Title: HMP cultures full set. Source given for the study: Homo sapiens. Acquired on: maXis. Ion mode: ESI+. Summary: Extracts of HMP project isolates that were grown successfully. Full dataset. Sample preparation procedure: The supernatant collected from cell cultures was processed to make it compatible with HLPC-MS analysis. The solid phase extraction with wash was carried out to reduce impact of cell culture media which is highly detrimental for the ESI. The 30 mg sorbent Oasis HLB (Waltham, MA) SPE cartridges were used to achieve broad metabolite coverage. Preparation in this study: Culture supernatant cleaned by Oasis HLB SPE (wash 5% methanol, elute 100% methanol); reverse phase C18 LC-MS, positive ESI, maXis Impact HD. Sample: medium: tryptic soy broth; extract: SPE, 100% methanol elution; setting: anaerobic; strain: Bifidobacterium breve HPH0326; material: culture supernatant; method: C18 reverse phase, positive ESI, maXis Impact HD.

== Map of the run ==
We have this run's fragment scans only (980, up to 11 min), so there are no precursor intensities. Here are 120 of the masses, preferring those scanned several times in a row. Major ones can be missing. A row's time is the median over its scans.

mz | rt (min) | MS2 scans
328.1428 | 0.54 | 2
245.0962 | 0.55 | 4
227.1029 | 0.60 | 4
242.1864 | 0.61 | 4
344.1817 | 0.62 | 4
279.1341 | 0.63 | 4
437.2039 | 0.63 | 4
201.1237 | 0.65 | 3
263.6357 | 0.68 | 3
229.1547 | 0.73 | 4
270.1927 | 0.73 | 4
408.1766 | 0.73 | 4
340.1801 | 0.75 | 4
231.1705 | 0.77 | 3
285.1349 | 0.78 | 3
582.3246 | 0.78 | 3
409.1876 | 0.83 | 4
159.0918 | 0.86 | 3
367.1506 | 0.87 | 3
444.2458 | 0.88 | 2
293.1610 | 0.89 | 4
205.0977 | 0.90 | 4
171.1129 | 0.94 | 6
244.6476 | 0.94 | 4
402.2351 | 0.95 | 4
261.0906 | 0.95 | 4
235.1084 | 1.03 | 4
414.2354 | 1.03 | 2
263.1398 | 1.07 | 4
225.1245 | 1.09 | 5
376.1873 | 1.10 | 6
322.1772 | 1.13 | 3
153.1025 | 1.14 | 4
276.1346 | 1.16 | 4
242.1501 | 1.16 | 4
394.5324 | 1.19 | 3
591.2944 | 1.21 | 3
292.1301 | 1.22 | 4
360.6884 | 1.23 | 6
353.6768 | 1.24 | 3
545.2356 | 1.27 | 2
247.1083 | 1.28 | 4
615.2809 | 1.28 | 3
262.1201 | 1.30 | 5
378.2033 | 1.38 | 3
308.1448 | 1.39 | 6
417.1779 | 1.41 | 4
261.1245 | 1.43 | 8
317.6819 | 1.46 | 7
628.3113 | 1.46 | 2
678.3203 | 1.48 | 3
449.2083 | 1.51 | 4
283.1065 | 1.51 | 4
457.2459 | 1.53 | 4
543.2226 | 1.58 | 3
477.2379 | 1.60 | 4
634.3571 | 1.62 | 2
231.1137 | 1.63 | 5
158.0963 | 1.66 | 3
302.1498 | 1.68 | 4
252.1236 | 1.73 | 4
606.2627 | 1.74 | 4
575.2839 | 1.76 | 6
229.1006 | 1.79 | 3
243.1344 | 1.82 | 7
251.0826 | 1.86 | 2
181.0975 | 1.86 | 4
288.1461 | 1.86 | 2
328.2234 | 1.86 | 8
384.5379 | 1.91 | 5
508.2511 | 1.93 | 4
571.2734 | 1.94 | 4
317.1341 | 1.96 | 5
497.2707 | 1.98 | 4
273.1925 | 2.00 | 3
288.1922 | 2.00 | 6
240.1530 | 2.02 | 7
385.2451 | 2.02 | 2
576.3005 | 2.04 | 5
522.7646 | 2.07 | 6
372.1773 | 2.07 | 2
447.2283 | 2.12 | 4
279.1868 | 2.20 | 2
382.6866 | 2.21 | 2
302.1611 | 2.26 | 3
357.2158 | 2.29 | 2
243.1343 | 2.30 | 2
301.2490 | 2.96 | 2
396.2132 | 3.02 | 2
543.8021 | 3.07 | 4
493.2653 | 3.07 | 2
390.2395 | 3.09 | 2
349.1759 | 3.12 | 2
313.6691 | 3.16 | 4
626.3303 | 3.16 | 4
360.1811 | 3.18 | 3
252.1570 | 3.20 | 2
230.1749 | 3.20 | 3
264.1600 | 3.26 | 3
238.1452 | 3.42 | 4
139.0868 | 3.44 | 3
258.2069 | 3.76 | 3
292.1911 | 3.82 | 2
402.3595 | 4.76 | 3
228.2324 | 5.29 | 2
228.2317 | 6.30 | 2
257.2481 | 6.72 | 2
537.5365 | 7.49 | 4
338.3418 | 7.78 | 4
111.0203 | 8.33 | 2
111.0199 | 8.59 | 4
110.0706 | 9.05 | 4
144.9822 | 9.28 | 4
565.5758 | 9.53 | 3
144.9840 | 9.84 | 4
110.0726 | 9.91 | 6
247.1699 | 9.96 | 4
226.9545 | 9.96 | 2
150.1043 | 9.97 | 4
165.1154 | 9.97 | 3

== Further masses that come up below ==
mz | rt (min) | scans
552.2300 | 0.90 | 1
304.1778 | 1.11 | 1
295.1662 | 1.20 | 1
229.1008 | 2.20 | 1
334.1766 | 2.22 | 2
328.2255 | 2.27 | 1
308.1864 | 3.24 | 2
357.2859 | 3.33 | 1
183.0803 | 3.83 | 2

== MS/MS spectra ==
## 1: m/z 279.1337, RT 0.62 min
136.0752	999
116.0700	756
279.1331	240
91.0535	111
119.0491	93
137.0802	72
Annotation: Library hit: tyrosyl-proline; C14H18N2O4; [M+H]+; O=C(O)C1CCCN1C(=O)C(N)Cc1ccc(O)cc1. (Organic acids and derivatives > Carboxylic acids and derivatives).
Peaks: m/z 91.0535 C7H7+ benzyl/tropylium; m/z 116.0700 C5H10NO2+ (C9H9NO2 lost); m/z 119.0491 C8H7O+ (C6H12N2O3 lost); m/z 136.0752 C8H10NO+ tyrosine immonium; m/z 279.1331 precursor

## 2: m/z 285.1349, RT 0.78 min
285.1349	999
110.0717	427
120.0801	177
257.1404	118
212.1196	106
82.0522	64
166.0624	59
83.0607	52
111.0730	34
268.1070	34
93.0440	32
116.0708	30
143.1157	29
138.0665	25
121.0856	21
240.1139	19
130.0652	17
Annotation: [M+H]+ of C15H16N4O2; a weak lead is CYCLO(-HIS-PHE), O=C1NC(Cc2cnc[nH]2)C(=O)NC1Cc1ccccc1 or something close to it. (p = 0.69). Class: Carboxylic acids and derivatives.
Peaks: m/z 83.0607 C4H7N2+; m/z 93.0440 C5H5N2+ (C10H12N2O2 lost); m/z 110.0717 C5H8N3+ (C10H9NO2 lost); m/z 116.0708 C5H10NO2+ (C10H7N3 lost); m/z 120.0801 C8H10N+ (C7H7N3O2 lost); m/z 130.0652 C9H8N+ (C6H9N3O2 lost); m/z 138.0665 C6H8N3O+ (C9H9NO lost); m/z 240.1139 C14H14N3O+ (CH3NO lost); m/z 257.1404 C14H17N4O+ (CO lost); m/z 268.1070 C15H14N3O2+ (NH3 lost); m/z 285.1349 precursor

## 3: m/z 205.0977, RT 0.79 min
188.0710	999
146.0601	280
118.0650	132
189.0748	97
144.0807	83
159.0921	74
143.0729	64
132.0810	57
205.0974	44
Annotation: Putatively Tryptophan (C11H12N2O2, [M+H]+): NC(Cc1c[nH]c2ccccc12)C(=O)O The isomer O=C(O)CNCc1c[nH]c2ccccc12 fits about as well. Compound class: Organoheterocyclic compounds > Indoles and derivatives.
Peaks: m/z 118.0650 C8H8N+ (C3H5NO2 lost); m/z 132.0810 C9H10N+ (C2H3NO2 lost); m/z 144.0807 C10H10N+ (CH3NO2 lost); m/z 146.0601 C9H8NO+ (C2H5NO lost); m/z 159.0921 C10H11N2+ (CH2O2 lost); m/z 188.0710 C11H10NO2+ (NH3 lost); m/z 205.0974 precursor

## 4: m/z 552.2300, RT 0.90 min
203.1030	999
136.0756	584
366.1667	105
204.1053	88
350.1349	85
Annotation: [M+H]+ of C24H33N5O10; a weak lead is CC(NC(=O)C(N)CC(=O)O)C(=O)NC(Cc1ccc(O)cc1)C(=O)N1CCCC1C(=O)NC(CO)C(=O)O or something close to it. (p = 0.55). Class: Polypeptides.
Peaks: m/z 136.0756 C8H10NO+; m/z 203.1030 C8H15N2O4+; m/z 350.1349 C16H20N3O6+; m/z 366.1667 C17H24N3O6+ (C7H10N2O4 lost)

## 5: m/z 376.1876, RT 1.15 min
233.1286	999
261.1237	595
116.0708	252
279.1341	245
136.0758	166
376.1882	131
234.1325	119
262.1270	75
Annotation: Likely Pro-Tyr-Pro, O=C(NC(Cc1ccc(O)cc1)C(=O)N1CCCC1C(=O)O)C1CCCN1 or a close isomer (C19H25N3O5, [M+H]+). (p = 0.74).
Peaks: m/z 116.0708 C5H10NO2+; m/z 136.0758 C8H10NO+; m/z 233.1286 C13H17N2O2+ (C6H9NO3 lost); m/z 261.1237 C14H17N2O3+ (C5H9NO2 lost); m/z 279.1341 C14H19N2O4+ (C5H7NO lost); m/z 376.1882 precursor

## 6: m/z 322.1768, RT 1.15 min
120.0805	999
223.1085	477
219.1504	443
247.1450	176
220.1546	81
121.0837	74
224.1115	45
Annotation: Likely Val-Phe-Gly, CC(C)C(N)C(=O)NC(Cc1ccccc1)C(=O)NCC(=O)O or a close isomer (C16H23N3O4, [M+H]+). (p = 0.79). Class: Polypeptides.
Peaks: m/z 120.0805 C8H10N+; m/z 219.1504 C13H19N2O+ (C3H5NO3 lost); m/z 223.1085 C11H15N2O3+ (C5H9NO lost); m/z 247.1450 C14H19N2O2+ (C2H5NO2 lost)

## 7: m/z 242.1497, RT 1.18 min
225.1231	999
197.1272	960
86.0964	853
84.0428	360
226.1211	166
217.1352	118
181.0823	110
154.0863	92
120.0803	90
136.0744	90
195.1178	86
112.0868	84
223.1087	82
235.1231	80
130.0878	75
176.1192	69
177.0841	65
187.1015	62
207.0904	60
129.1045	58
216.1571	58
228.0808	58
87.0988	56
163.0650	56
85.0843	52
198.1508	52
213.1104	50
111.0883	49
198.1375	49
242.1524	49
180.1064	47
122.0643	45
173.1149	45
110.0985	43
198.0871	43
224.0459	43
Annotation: [M+H]+ of C11H19N3O3; a weak lead is CC(C)CC1NC(=O)C(CCC(N)=O)NC1=O or something close to it. (p = 0.65). Class: Carboxylic acids and derivatives.
Peaks: m/z 86.0964 C5H12N+ (C6H8N2O3 lost); m/z 112.0868 C5H10N3+ (C6H10O3 lost); m/z 120.0803 C8H10N+ (C3H10N2O3 lost); m/z 136.0744 C8H10NO+ (C3H10N2O2 lost); m/z 154.0863 C8H12NO2+ (C3H8N2O lost); m/z 176.1192 C10H14N3+; m/z 197.1272 C10H17N2O2+ (CH3NO lost); m/z 198.0871 C8H12N3O3+ (C3H8 lost); m/z 225.1231 C11H17N2O3+ (NH3 lost); m/z 242.1524 precursor

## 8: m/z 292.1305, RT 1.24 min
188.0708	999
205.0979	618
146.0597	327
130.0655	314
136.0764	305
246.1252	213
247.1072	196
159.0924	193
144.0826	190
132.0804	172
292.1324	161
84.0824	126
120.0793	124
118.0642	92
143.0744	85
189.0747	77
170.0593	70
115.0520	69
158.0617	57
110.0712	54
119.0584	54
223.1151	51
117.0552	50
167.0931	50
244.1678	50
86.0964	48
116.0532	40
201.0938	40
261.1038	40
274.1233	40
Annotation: Likely NC(CO)C(=O)NC(Cc1c[nH]c2ccccc12)C(=O)O or a close isomer (C14H17N3O4, [M+H]+). (p = 0.72). Class: Carboxylic acids and derivatives.
Peaks: m/z 86.0964 C5H12N+; m/z 110.0712 C5H8N3+ (C9H10O4 lost); m/z 117.0552 C5H9O3+ (C9H9N3O lost); m/z 118.0642 C8H8N+ (C6H10N2O4 lost); m/z 130.0655 C9H8N+ (C5H10N2O4 lost); m/z 132.0804 C9H10N+ (C5H8N2O4 lost); m/z 136.0764 C8H10NO+ (C6H8N2O3 lost); m/z 146.0597 C9H8NO+ (C5H10N2O3 lost); m/z 159.0924 C10H11N2+ (C4H7NO4 lost); m/z 170.0593 C11H8NO+ (C3H10N2O3 lost); m/z 188.0708 C11H10NO2+ (C3H8N2O2 lost); m/z 205.0979 C11H13N2O2+ (C3H5NO2 lost); m/z 246.1252 C13H16N3O2+ (CH2O2 lost); m/z 247.1072 C13H15N2O3+ (CH3NO lost)

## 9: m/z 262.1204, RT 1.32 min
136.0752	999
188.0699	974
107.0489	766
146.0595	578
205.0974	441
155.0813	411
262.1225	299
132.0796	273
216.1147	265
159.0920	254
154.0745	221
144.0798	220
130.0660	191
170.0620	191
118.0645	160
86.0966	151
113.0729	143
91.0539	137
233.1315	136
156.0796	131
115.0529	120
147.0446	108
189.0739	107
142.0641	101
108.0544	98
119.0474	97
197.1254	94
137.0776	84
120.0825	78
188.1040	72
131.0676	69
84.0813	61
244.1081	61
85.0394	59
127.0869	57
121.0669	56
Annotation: Likely Glycyl-tryptophan, NCC(=O)NC(Cc1c[nH]c2ccccc12)C(=O)O or a close isomer (C13H15N3O3, [M+H]+). (p = 0.71). Class: Carboxylic acids and derivatives.
Peaks: m/z 84.0813 C5H10N+ (C8H6N2O3 lost); m/z 85.0394 C3H5N2O+ (C10H11NO2 lost); m/z 86.0966 C5H12N+ (C8H4N2O3 lost); m/z 91.0539 C7H7+ (C6H9N3O3 lost); m/z 107.0489 C7H7O+ (C6H9N3O2 lost); m/z 115.0529 C9H7+ (C4H9N3O3 lost); m/z 118.0645 C8H8N+ (C5H8N2O3 lost); m/z 127.0869 C6H11N2O+ (C7H5NO2 lost); m/z 130.0660 C9H8N+ (C4H8N2O3 lost); m/z 132.0796 C9H10N+ (C4H6N2O3 lost); m/z 136.0752 C8H10NO+ (C5H6N2O2 lost); m/z 142.0641 C10H8N+ (C3H8N2O3 lost); m/z 144.0798 C10H10N+ (C3H6N2O3 lost); m/z 146.0595 C9H8NO+ (C4H8N2O2 lost); m/z 147.0446 C9H7O2+ (C4H9N3O lost); m/z 154.0745 C7H10N2O2+•; m/z 155.0813 C7H11N2O2+ (C6H5NO lost); m/z 156.0796 C11H10N+ (C2H6N2O3 lost); m/z 159.0920 C10H11N2+ (C3H5NO3 lost); m/z 188.0699 C11H10NO2+ (C2H6N2O lost); m/z 205.0974 C11H13N2O2+ (C2H3NO lost); m/z 244.1081 C13H14N3O2+ (H2O lost)

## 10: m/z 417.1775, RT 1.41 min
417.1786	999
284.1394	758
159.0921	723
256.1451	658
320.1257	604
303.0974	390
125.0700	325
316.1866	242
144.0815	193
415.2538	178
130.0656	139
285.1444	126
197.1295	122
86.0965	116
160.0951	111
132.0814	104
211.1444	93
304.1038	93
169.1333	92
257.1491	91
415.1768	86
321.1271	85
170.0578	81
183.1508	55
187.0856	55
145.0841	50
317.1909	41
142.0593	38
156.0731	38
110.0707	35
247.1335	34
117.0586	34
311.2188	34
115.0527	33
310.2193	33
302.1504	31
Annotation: Likely O=C(O)CC(NC(=O)C(Cc1c[nH]c2ccccc12)NC(=O)C1CCCN1)C(=O)O or a close isomer (C20H24N4O6, [M+H]+). (p = 0.78).
Peaks: m/z 86.0965 C5H12N+; m/z 110.0707 C5H8N3+; m/z 125.0700 C6H9N2O+; m/z 130.0656 C9H8N+; m/z 132.0814 C9H10N+; m/z 144.0815 C10H10N+; m/z 159.0921 C10H11N2+; m/z 169.1333 C9H17N2O+; m/z 187.0856 C11H11N2O+; m/z 197.1295 C10H17N2O2+; m/z 211.1444 C11H19N2O2+; m/z 247.1335 C15H19O3+ (C5H6N4O3 lost); m/z 256.1451 C15H18N3O+ (C5H7NO5 lost); m/z 284.1394 C16H18N3O2+ (C4H7NO4 lost); m/z 302.1504 C16H20N3O3+ (C4H5NO3 lost); m/z 303.0974 C15H15N2O5+ (C5H10N2O lost); m/z 316.1866 C17H24N4O2+•

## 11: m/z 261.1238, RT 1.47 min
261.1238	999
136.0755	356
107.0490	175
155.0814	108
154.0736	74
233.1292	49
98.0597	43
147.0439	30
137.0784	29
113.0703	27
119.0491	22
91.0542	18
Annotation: cyclo(tyrosyl-prolyl), C14H16N2O3, [M+H]+, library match (level 2). SMILES O=C1C(Cc2ccc(O)cc2)N=C(O)C2CCCN12. Compound class: Organic acids and derivatives > Carboxylic acids and derivatives.
Peaks: m/z 91.0542 C7H7+ benzyl/tropylium; m/z 98.0597 C5H8NO+ (C9H9NO2 lost); m/z 107.0490 C7H7O+ hydroxybenzyl; m/z 113.0703 C5H9N2O+ (C9H8O2 lost); m/z 119.0491 C8H7O+ (C6H10N2O2 lost); m/z 136.0755 C8H10NO+ tyrosine immonium; m/z 147.0439 C9H7O2+ (C5H10N2O lost); m/z 154.0736 C7H10N2O2+•; m/z 155.0814 C7H11N2O2+ (C7H6O lost); m/z 233.1292 C13H17N2O2+ (CO lost); m/z 261.1238 precursor

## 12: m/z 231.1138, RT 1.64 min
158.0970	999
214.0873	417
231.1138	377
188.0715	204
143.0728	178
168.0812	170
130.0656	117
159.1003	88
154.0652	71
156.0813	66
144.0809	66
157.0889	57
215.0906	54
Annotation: Putatively Tetrahydroharman-3-carboxylic acid (C13H14N2O2, [M+H]+): CC1NC(C(=O)O)Cc2c1[nH]c1ccccc21 Isomers are not excluded. Compound class: Alkaloids and derivatives > Harmala alkaloids.
Peaks: m/z 130.0656 C9H8N+ indolylmethyl (quinolinium); m/z 143.0728 C10H9N+•; m/z 144.0809 C10H10N+ (C3H5NO2 lost); m/z 154.0652 C11H8N+ (C2H7NO2 lost); m/z 156.0813 C11H10N+ (C2H5NO2 lost); m/z 158.0970 C11H12N+ (C2H3NO2 lost); m/z 168.0812 C12H10N+ (CH5NO2 lost); m/z 188.0715 C11H10NO2+ (C2H5N lost); m/z 214.0873 C13H12NO2+ (NH3 lost); m/z 231.1138 precursor

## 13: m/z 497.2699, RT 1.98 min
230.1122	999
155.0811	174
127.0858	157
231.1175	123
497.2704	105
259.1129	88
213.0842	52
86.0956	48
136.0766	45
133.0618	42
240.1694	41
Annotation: [M+H]+ of C22H36N6O7; a weak lead is CCC(C)C(NC(=O)C1CCCN1C(=O)CN)C(=O)N1CCCC1C(=O)NC(CC(N)=O)C(=O)O or something close to it. (p = 0.52). Class: Polypeptides.
Peaks: m/z 86.0956 C5H12N+; m/z 127.0858 C6H11N2O+; m/z 133.0618 C4H9N2O3+; m/z 136.0766 C8H10NO+; m/z 155.0811 C7H11N2O2+; m/z 230.1122 C9H16N3O4+; m/z 240.1694 C12H22N3O2+; m/z 497.2704 precursor

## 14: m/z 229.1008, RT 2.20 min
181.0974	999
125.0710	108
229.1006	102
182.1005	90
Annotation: [M+H]+ of C10H16N2O2S; a weak lead is cyclo(methionylpropyl), CSCCC1NC(=O)C2CCCN2C1=O or something close to it. (p = 0.60).
Peaks: m/z 125.0710 C6H9N2O+ (C4H8OS lost); m/z 181.0974 C9H13N2O2+ (CH4S lost); m/z 229.1006 precursor

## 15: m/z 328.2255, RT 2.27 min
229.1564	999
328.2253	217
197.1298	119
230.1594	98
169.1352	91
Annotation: [M+H]+ of C16H29N3O4; a weak lead is Ile-Pro-Val, CCC(C)C(N)C(=O)N1CCCC1C(=O)NC(C(=O)O)C(C)C or something close to it. A better scan would help confirm this. (p = 0.52).
Peaks: m/z 229.1564 C14H19N3+•; m/z 328.2253 precursor
Possible structures for C16H29N3O4 [M+H]+ (probability): Ile-Pro-Val, CCC(C)C(N)C(=O)N1CCCC1C(=O)NC(C(=O)O)C(C)C 0.25; Leu-Pro-Val, CC(C)CC(N)C(=O)N1CCCC1C(=O)NC(C(=O)O)C(C)C 0.11; not listed 0.64

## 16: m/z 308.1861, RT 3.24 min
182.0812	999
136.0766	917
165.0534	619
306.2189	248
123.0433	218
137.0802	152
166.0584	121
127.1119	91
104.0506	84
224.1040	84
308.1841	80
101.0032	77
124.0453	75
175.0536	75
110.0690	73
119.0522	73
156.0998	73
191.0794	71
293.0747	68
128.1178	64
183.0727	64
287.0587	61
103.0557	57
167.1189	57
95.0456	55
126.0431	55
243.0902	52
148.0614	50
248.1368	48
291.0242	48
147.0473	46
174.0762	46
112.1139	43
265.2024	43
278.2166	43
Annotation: [M+H]+ of C17H25NO4. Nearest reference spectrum Tyr-C8:0, C(CC)CCCCC(=O)NC(Cc1ccc(O)cc1)C(=O)O; the fit is partial, so an isomer is as likely. Class: Organic acids and derivatives > Carboxylic acids and derivatives.
Peaks: m/z 123.0433 C7H7O2+ (C10H19NO2 lost); m/z 127.1119 C8H15O+ (C9H11NO3 lost); m/z 136.0766 C8H10NO+ (C9H16O3 lost); m/z 165.0534 C9H9O3+ (C8H17NO lost); m/z 182.0812 C9H12NO3+ (C8H14O lost); m/z 308.1841 precursor

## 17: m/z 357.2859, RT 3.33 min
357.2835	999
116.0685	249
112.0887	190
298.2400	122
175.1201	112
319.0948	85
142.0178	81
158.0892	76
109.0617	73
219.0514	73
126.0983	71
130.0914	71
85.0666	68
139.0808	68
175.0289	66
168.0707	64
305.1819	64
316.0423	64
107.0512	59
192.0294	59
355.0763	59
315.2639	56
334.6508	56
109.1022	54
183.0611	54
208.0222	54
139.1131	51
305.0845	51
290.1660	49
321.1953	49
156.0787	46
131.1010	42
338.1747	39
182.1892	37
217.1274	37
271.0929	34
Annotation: [M+H]+ of C18H36N4O3; a weak lead is Arg-C12:0, CCCCCCCCCCCC(=O)NC(CCCNC(=N)N)C(=O)O or something close to it.

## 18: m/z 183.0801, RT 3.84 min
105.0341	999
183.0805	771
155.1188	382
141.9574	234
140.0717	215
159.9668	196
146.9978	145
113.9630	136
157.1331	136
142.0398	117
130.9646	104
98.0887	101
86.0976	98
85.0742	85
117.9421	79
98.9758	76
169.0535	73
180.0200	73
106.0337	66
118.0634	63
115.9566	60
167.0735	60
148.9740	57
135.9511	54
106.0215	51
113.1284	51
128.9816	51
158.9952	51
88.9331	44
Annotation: Tentatively Benzophenone, O=C(c1ccccc1)c1ccccc1 (C13H10O, [M+H]+).

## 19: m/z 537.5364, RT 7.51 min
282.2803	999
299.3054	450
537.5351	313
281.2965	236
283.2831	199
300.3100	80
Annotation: [M+H]+ of C34H68N2O2; a weak lead is N-[2-(hexadecanoylamino)ethyl]hexadecanamide, CCCCCCCCCCCCCCCC(=O)NCCNC(=O)CCCCCCCCCCCCCCC or something close to it. (p = 0.68). Class: Fatty Acyls.
Peaks: m/z 281.2965 C18H37N2+; m/z 282.2803 C18H36NO+; m/z 299.3054 C18H39N2O+; m/z 537.5351 precursor

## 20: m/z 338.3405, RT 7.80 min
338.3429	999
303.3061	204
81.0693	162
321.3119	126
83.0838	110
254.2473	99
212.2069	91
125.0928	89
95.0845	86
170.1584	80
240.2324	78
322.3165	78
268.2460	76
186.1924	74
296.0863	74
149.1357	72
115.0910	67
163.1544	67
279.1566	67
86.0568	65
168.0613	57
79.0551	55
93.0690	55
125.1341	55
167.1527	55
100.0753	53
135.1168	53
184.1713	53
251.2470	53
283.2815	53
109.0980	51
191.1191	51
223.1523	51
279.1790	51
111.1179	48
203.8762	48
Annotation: Likely the lipid FA 22:1 amide (C22H43NO, [M+H]+).

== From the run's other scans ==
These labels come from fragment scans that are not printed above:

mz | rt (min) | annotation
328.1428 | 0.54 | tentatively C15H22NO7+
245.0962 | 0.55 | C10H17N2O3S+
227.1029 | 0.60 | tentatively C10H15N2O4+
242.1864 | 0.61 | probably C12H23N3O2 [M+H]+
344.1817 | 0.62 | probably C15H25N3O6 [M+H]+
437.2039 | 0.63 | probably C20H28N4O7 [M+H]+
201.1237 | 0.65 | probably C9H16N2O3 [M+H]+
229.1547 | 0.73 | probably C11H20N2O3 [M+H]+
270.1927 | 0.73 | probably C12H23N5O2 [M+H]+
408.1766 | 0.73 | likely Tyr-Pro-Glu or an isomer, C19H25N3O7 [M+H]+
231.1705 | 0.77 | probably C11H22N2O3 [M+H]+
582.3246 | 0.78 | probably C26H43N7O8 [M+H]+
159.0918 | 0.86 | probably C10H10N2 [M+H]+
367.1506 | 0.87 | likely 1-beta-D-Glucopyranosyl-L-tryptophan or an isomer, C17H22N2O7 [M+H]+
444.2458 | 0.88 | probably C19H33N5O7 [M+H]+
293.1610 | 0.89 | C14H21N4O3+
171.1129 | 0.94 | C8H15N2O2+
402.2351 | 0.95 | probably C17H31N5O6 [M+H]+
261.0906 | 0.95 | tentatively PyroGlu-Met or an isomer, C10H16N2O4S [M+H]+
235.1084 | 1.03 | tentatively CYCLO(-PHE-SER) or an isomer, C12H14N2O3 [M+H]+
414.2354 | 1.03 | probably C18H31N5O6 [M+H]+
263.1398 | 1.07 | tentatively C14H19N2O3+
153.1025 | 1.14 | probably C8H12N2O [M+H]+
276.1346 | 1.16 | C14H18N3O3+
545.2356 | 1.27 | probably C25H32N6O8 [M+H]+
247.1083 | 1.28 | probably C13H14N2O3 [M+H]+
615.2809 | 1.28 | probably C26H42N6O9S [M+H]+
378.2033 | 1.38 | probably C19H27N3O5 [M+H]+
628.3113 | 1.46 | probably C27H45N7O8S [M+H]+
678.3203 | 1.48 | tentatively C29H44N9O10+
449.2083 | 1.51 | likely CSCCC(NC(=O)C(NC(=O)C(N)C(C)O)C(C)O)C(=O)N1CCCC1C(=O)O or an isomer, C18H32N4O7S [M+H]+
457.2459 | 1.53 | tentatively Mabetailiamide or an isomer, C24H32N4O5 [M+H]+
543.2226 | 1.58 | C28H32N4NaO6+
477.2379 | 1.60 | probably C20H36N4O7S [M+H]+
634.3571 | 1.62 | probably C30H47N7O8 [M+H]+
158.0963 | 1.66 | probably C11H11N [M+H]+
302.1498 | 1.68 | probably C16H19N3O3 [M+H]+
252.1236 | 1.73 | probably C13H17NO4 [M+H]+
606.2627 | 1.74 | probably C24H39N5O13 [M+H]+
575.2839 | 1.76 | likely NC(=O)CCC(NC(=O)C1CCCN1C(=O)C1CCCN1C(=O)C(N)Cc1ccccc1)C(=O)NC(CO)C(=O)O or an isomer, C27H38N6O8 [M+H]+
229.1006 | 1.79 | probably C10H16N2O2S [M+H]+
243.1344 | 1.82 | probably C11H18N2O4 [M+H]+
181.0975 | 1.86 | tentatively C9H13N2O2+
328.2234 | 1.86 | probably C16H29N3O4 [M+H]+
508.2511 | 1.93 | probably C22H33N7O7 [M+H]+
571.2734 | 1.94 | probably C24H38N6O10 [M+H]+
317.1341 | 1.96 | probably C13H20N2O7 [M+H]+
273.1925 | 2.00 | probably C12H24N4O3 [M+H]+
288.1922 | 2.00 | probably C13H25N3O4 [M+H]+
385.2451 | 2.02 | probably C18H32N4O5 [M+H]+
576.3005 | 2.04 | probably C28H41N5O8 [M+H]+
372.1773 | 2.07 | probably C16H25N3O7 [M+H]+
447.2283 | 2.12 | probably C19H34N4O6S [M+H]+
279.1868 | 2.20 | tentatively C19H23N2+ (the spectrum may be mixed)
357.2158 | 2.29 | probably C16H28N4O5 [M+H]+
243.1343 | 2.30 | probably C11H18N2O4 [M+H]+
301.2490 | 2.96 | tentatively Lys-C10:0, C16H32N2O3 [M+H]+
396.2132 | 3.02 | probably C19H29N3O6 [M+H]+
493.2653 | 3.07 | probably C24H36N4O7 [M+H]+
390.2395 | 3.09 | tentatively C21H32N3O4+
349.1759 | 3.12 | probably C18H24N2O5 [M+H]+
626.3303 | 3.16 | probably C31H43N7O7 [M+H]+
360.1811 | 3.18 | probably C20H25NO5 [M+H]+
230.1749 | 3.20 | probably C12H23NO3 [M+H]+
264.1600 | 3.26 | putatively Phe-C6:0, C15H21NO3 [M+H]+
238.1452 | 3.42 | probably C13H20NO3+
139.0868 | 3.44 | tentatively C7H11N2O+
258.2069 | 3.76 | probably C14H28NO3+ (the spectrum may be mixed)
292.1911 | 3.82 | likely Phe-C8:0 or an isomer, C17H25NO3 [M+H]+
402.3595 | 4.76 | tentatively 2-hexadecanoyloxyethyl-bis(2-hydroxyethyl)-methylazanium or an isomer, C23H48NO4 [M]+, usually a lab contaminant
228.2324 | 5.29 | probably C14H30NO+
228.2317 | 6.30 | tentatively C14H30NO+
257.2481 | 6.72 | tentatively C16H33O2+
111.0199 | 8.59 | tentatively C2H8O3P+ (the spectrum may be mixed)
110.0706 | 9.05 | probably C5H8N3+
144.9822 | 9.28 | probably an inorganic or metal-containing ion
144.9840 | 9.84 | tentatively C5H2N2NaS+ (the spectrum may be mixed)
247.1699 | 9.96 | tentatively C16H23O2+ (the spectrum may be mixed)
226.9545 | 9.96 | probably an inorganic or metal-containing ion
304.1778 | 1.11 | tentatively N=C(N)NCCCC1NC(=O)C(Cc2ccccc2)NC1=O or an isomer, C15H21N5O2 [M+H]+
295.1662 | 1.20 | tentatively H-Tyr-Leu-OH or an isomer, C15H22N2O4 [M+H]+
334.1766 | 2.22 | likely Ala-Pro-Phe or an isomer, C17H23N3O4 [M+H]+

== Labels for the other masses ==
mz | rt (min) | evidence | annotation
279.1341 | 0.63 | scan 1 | putatively tyrosyl-proline, C14H18N2O4 [M+H]+
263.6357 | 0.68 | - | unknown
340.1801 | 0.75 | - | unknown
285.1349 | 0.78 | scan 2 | tentatively CYCLO(-HIS-PHE) or an isomer, C15H16N4O2 [M+H]+
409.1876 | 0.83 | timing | probably [2M+H]+ of the molecule that gives 205.0977 (putatively Tryptophan or an isomer)
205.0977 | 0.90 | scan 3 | putatively Tryptophan or an isomer, C11H12N2O2 [M+H]+
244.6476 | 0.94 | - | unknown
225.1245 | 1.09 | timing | probably [M+H-NH3]+ of the molecule that gives 242.1501 (tentatively CC(C)CC1NC(=O)C(CCC(N)=O)NC1=O or an isomer)
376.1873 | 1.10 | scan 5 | likely Pro-Tyr-Pro or an isomer, C19H25N3O5 [M+H]+
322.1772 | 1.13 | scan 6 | likely Val-Phe-Gly or an isomer, C16H23N3O4 [M+H]+
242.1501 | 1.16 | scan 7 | tentatively CC(C)CC1NC(=O)C(CCC(N)=O)NC1=O or an isomer, C11H19N3O3 [M+H]+
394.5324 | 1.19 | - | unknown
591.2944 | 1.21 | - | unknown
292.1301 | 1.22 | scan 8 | likely NC(CO)C(=O)NC(Cc1c[nH]c2ccccc12)C(=O)O or an isomer, C14H17N3O4 [M+H]+
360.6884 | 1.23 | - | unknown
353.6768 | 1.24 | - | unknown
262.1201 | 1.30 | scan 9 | likely Glycyl-tryptophan or an isomer, C13H15N3O3 [M+H]+
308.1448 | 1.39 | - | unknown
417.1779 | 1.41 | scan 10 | likely O=C(O)CC(NC(=O)C(Cc1c[nH]c2ccccc12)NC(=O)C1CCCN1)C(=O)O or an isomer, C20H24N4O6 [M+H]+
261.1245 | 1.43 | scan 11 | putatively cyclo(tyrosyl-prolyl), C14H16N2O3 [M+H]+
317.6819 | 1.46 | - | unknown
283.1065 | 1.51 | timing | probably [M+Na]+ of the molecule that gives 261.1245 (putatively cyclo(tyrosyl-prolyl))
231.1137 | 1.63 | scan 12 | putatively Tetrahydroharman-3-carboxylic acid, C13H14N2O2 [M+H]+
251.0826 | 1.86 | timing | probably [M+Na]+ of the molecule that gives 229.1006 (C10H16N2O2S)
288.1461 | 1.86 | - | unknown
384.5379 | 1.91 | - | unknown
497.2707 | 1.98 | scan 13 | tentatively CCC(C)C(NC(=O)C1CCCN1C(=O)CN)C(=O)N1CCCC1C(=O)NC(CC(N)=O)C(=O)O or an isomer, C22H36N6O7 [M+H]+
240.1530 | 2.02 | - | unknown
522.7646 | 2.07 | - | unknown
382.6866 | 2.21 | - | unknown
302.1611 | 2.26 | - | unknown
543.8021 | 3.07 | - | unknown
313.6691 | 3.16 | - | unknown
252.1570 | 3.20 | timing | probably [M+Na]+ of the molecule that gives 230.1749 (C12H23NO3)
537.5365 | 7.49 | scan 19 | tentatively N-[2-(hexadecanoylamino)ethyl]hexadecanamide or an isomer, C34H68N2O2 [M+H]+, usually a lab contaminant
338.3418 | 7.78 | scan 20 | likely FA 22:1 amide, C22H43NO [M+H]+, usually a lab contaminant
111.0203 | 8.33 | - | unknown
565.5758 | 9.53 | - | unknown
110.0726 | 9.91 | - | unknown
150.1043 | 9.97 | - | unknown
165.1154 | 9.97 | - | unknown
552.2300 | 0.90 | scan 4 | tentatively CC(NC(=O)C(N)CC(=O)O)C(=O)NC(Cc1ccc(O)cc1)C(=O)N1CCCC1C(=O)NC(CO)C(=O)O or an isomer, C24H33N5O10 [M+H]+
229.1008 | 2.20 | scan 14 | tentatively cyclo(methionylpropyl) or an isomer, C10H16N2O2S [M+H]+
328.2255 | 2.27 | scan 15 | tentatively Ile-Pro-Val or an isomer, C16H29N3O4 [M+H]+
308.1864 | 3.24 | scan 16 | tentatively Tyr-C8:0 or an isomer, C17H25NO4 [M+H]+
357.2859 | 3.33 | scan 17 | tentatively Arg-C12:0 or an isomer, C18H36N4O3 [M+H]+
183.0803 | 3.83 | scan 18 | tentatively Benzophenone, C13H10O [M+H]+, usually a lab contaminant

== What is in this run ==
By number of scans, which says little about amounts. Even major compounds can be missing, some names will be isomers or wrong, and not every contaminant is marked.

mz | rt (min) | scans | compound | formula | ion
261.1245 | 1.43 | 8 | putatively cyclo(tyrosyl-prolyl) | C14H16N2O3 | [M+H]+
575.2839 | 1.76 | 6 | likely NC(=O)CCC(NC(=O)C1CCCN1C(=O)C1CCCN1C(=O)C(N)Cc1ccccc1)C(=O)NC(CO)C(=O)O or an isomer | C27H38N6O8 | [M+H]+
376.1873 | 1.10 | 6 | likely Pro-Tyr-Pro or an isomer | C19H25N3O5 | [M+H]+
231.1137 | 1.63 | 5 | putatively Tetrahydroharman-3-carboxylic acid | C13H14N2O2 | [M+H]+
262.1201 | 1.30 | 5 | likely Glycyl-tryptophan or an isomer | C13H15N3O3 | [M+H]+
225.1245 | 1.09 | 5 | tentatively CC(C)CC1NC(=O)C(CCC(N)=O)NC1=O or an isomer | C11H19N3O3 | probably [M+H-NH3]+
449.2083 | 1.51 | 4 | likely CSCCC(NC(=O)C(NC(=O)C(N)C(C)O)C(C)O)C(=O)N1CCCC1C(=O)O or an isomer | C18H32N4O7S | [M+H]+
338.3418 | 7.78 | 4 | likely FA 22:1 amide, usually a lab contaminant | C22H43NO | [M+H]+
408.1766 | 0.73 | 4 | likely Tyr-Pro-Glu or an isomer | C19H25N3O7 | [M+H]+
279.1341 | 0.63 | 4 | putatively tyrosyl-proline | C14H18N2O4 | [M+H]+
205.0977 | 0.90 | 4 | putatively Tryptophan or an isomer | C11H12N2O2 | [M+H]+
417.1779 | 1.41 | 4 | likely O=C(O)CC(NC(=O)C(Cc1c[nH]c2ccccc12)NC(=O)C1CCCN1)C(=O)O or an isomer | C20H24N4O6 | [M+H]+
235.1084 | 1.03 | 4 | tentatively CYCLO(-PHE-SER) or an isomer | C12H14N2O3 | [M+H]+
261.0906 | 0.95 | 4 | tentatively PyroGlu-Met or an isomer | C10H16N2O4S | [M+H]+
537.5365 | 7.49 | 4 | tentatively N-[2-(hexadecanoylamino)ethyl]hexadecanamide or an isomer, usually a lab contaminant | C34H68N2O2 | [M+H]+
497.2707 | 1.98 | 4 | tentatively CCC(C)C(NC(=O)C1CCCN1C(=O)CN)C(=O)N1CCCC1C(=O)NC(CC(N)=O)C(=O)O or an isomer | C22H36N6O7 | [M+H]+
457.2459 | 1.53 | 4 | tentatively Mabetailiamide or an isomer | C24H32N4O5 | [M+H]+
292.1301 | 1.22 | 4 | likely NC(CO)C(=O)NC(Cc1c[nH]c2ccccc12)C(=O)O or an isomer | C14H17N3O4 | [M+H]+
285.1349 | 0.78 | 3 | tentatively CYCLO(-HIS-PHE) or an isomer | C15H16N4O2 | [M+H]+
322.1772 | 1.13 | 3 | likely Val-Phe-Gly or an isomer | C16H23N3O4 | [M+H]+
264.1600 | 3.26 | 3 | putatively Phe-C6:0 | C15H21NO3 | [M+H]+
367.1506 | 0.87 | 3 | likely 1-beta-D-Glucopyranosyl-L-tryptophan or an isomer | C17H22N2O7 | [M+H]+
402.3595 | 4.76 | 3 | tentatively 2-hexadecanoyloxyethyl-bis(2-hydroxyethyl)-methylazanium or an isomer, usually a lab contaminant | C23H48NO4 | [M]+
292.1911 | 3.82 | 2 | likely Phe-C8:0 or an isomer | C17H25NO3 | [M+H]+
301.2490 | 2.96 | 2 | tentatively Lys-C10:0 | C16H32N2O3 | [M+H]+
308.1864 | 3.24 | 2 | tentatively Tyr-C8:0 or an isomer | C17H25NO4 | [M+H]+
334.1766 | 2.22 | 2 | likely Ala-Pro-Phe or an isomer | C17H23N3O4 | [M+H]+
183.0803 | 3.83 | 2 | tentatively Benzophenone, usually a lab contaminant | C13H10O | [M+H]+
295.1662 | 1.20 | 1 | tentatively H-Tyr-Leu-OH or an isomer | C15H22N2O4 | [M+H]+
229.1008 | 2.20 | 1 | tentatively cyclo(methionylpropyl) or an isomer | C10H16N2O2S | [M+H]+
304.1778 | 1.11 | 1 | tentatively N=C(N)NCCCC1NC(=O)C(Cc2ccccc2)NC1=O or an isomer | C15H21N5O2 | [M+H]+
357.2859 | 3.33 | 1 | tentatively Arg-C12:0 or an isomer | C18H36N4O3 | [M+H]+
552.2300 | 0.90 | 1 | tentatively CC(NC(=O)C(N)CC(=O)O)C(=O)NC(Cc1ccc(O)cc1)C(=O)N1CCCC1C(=O)NC(CO)C(=O)O or an isomer | C24H33N5O10 | [M+H]+
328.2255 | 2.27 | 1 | tentatively Ile-Pro-Val or an isomer | C16H29N3O4 | [M+H]+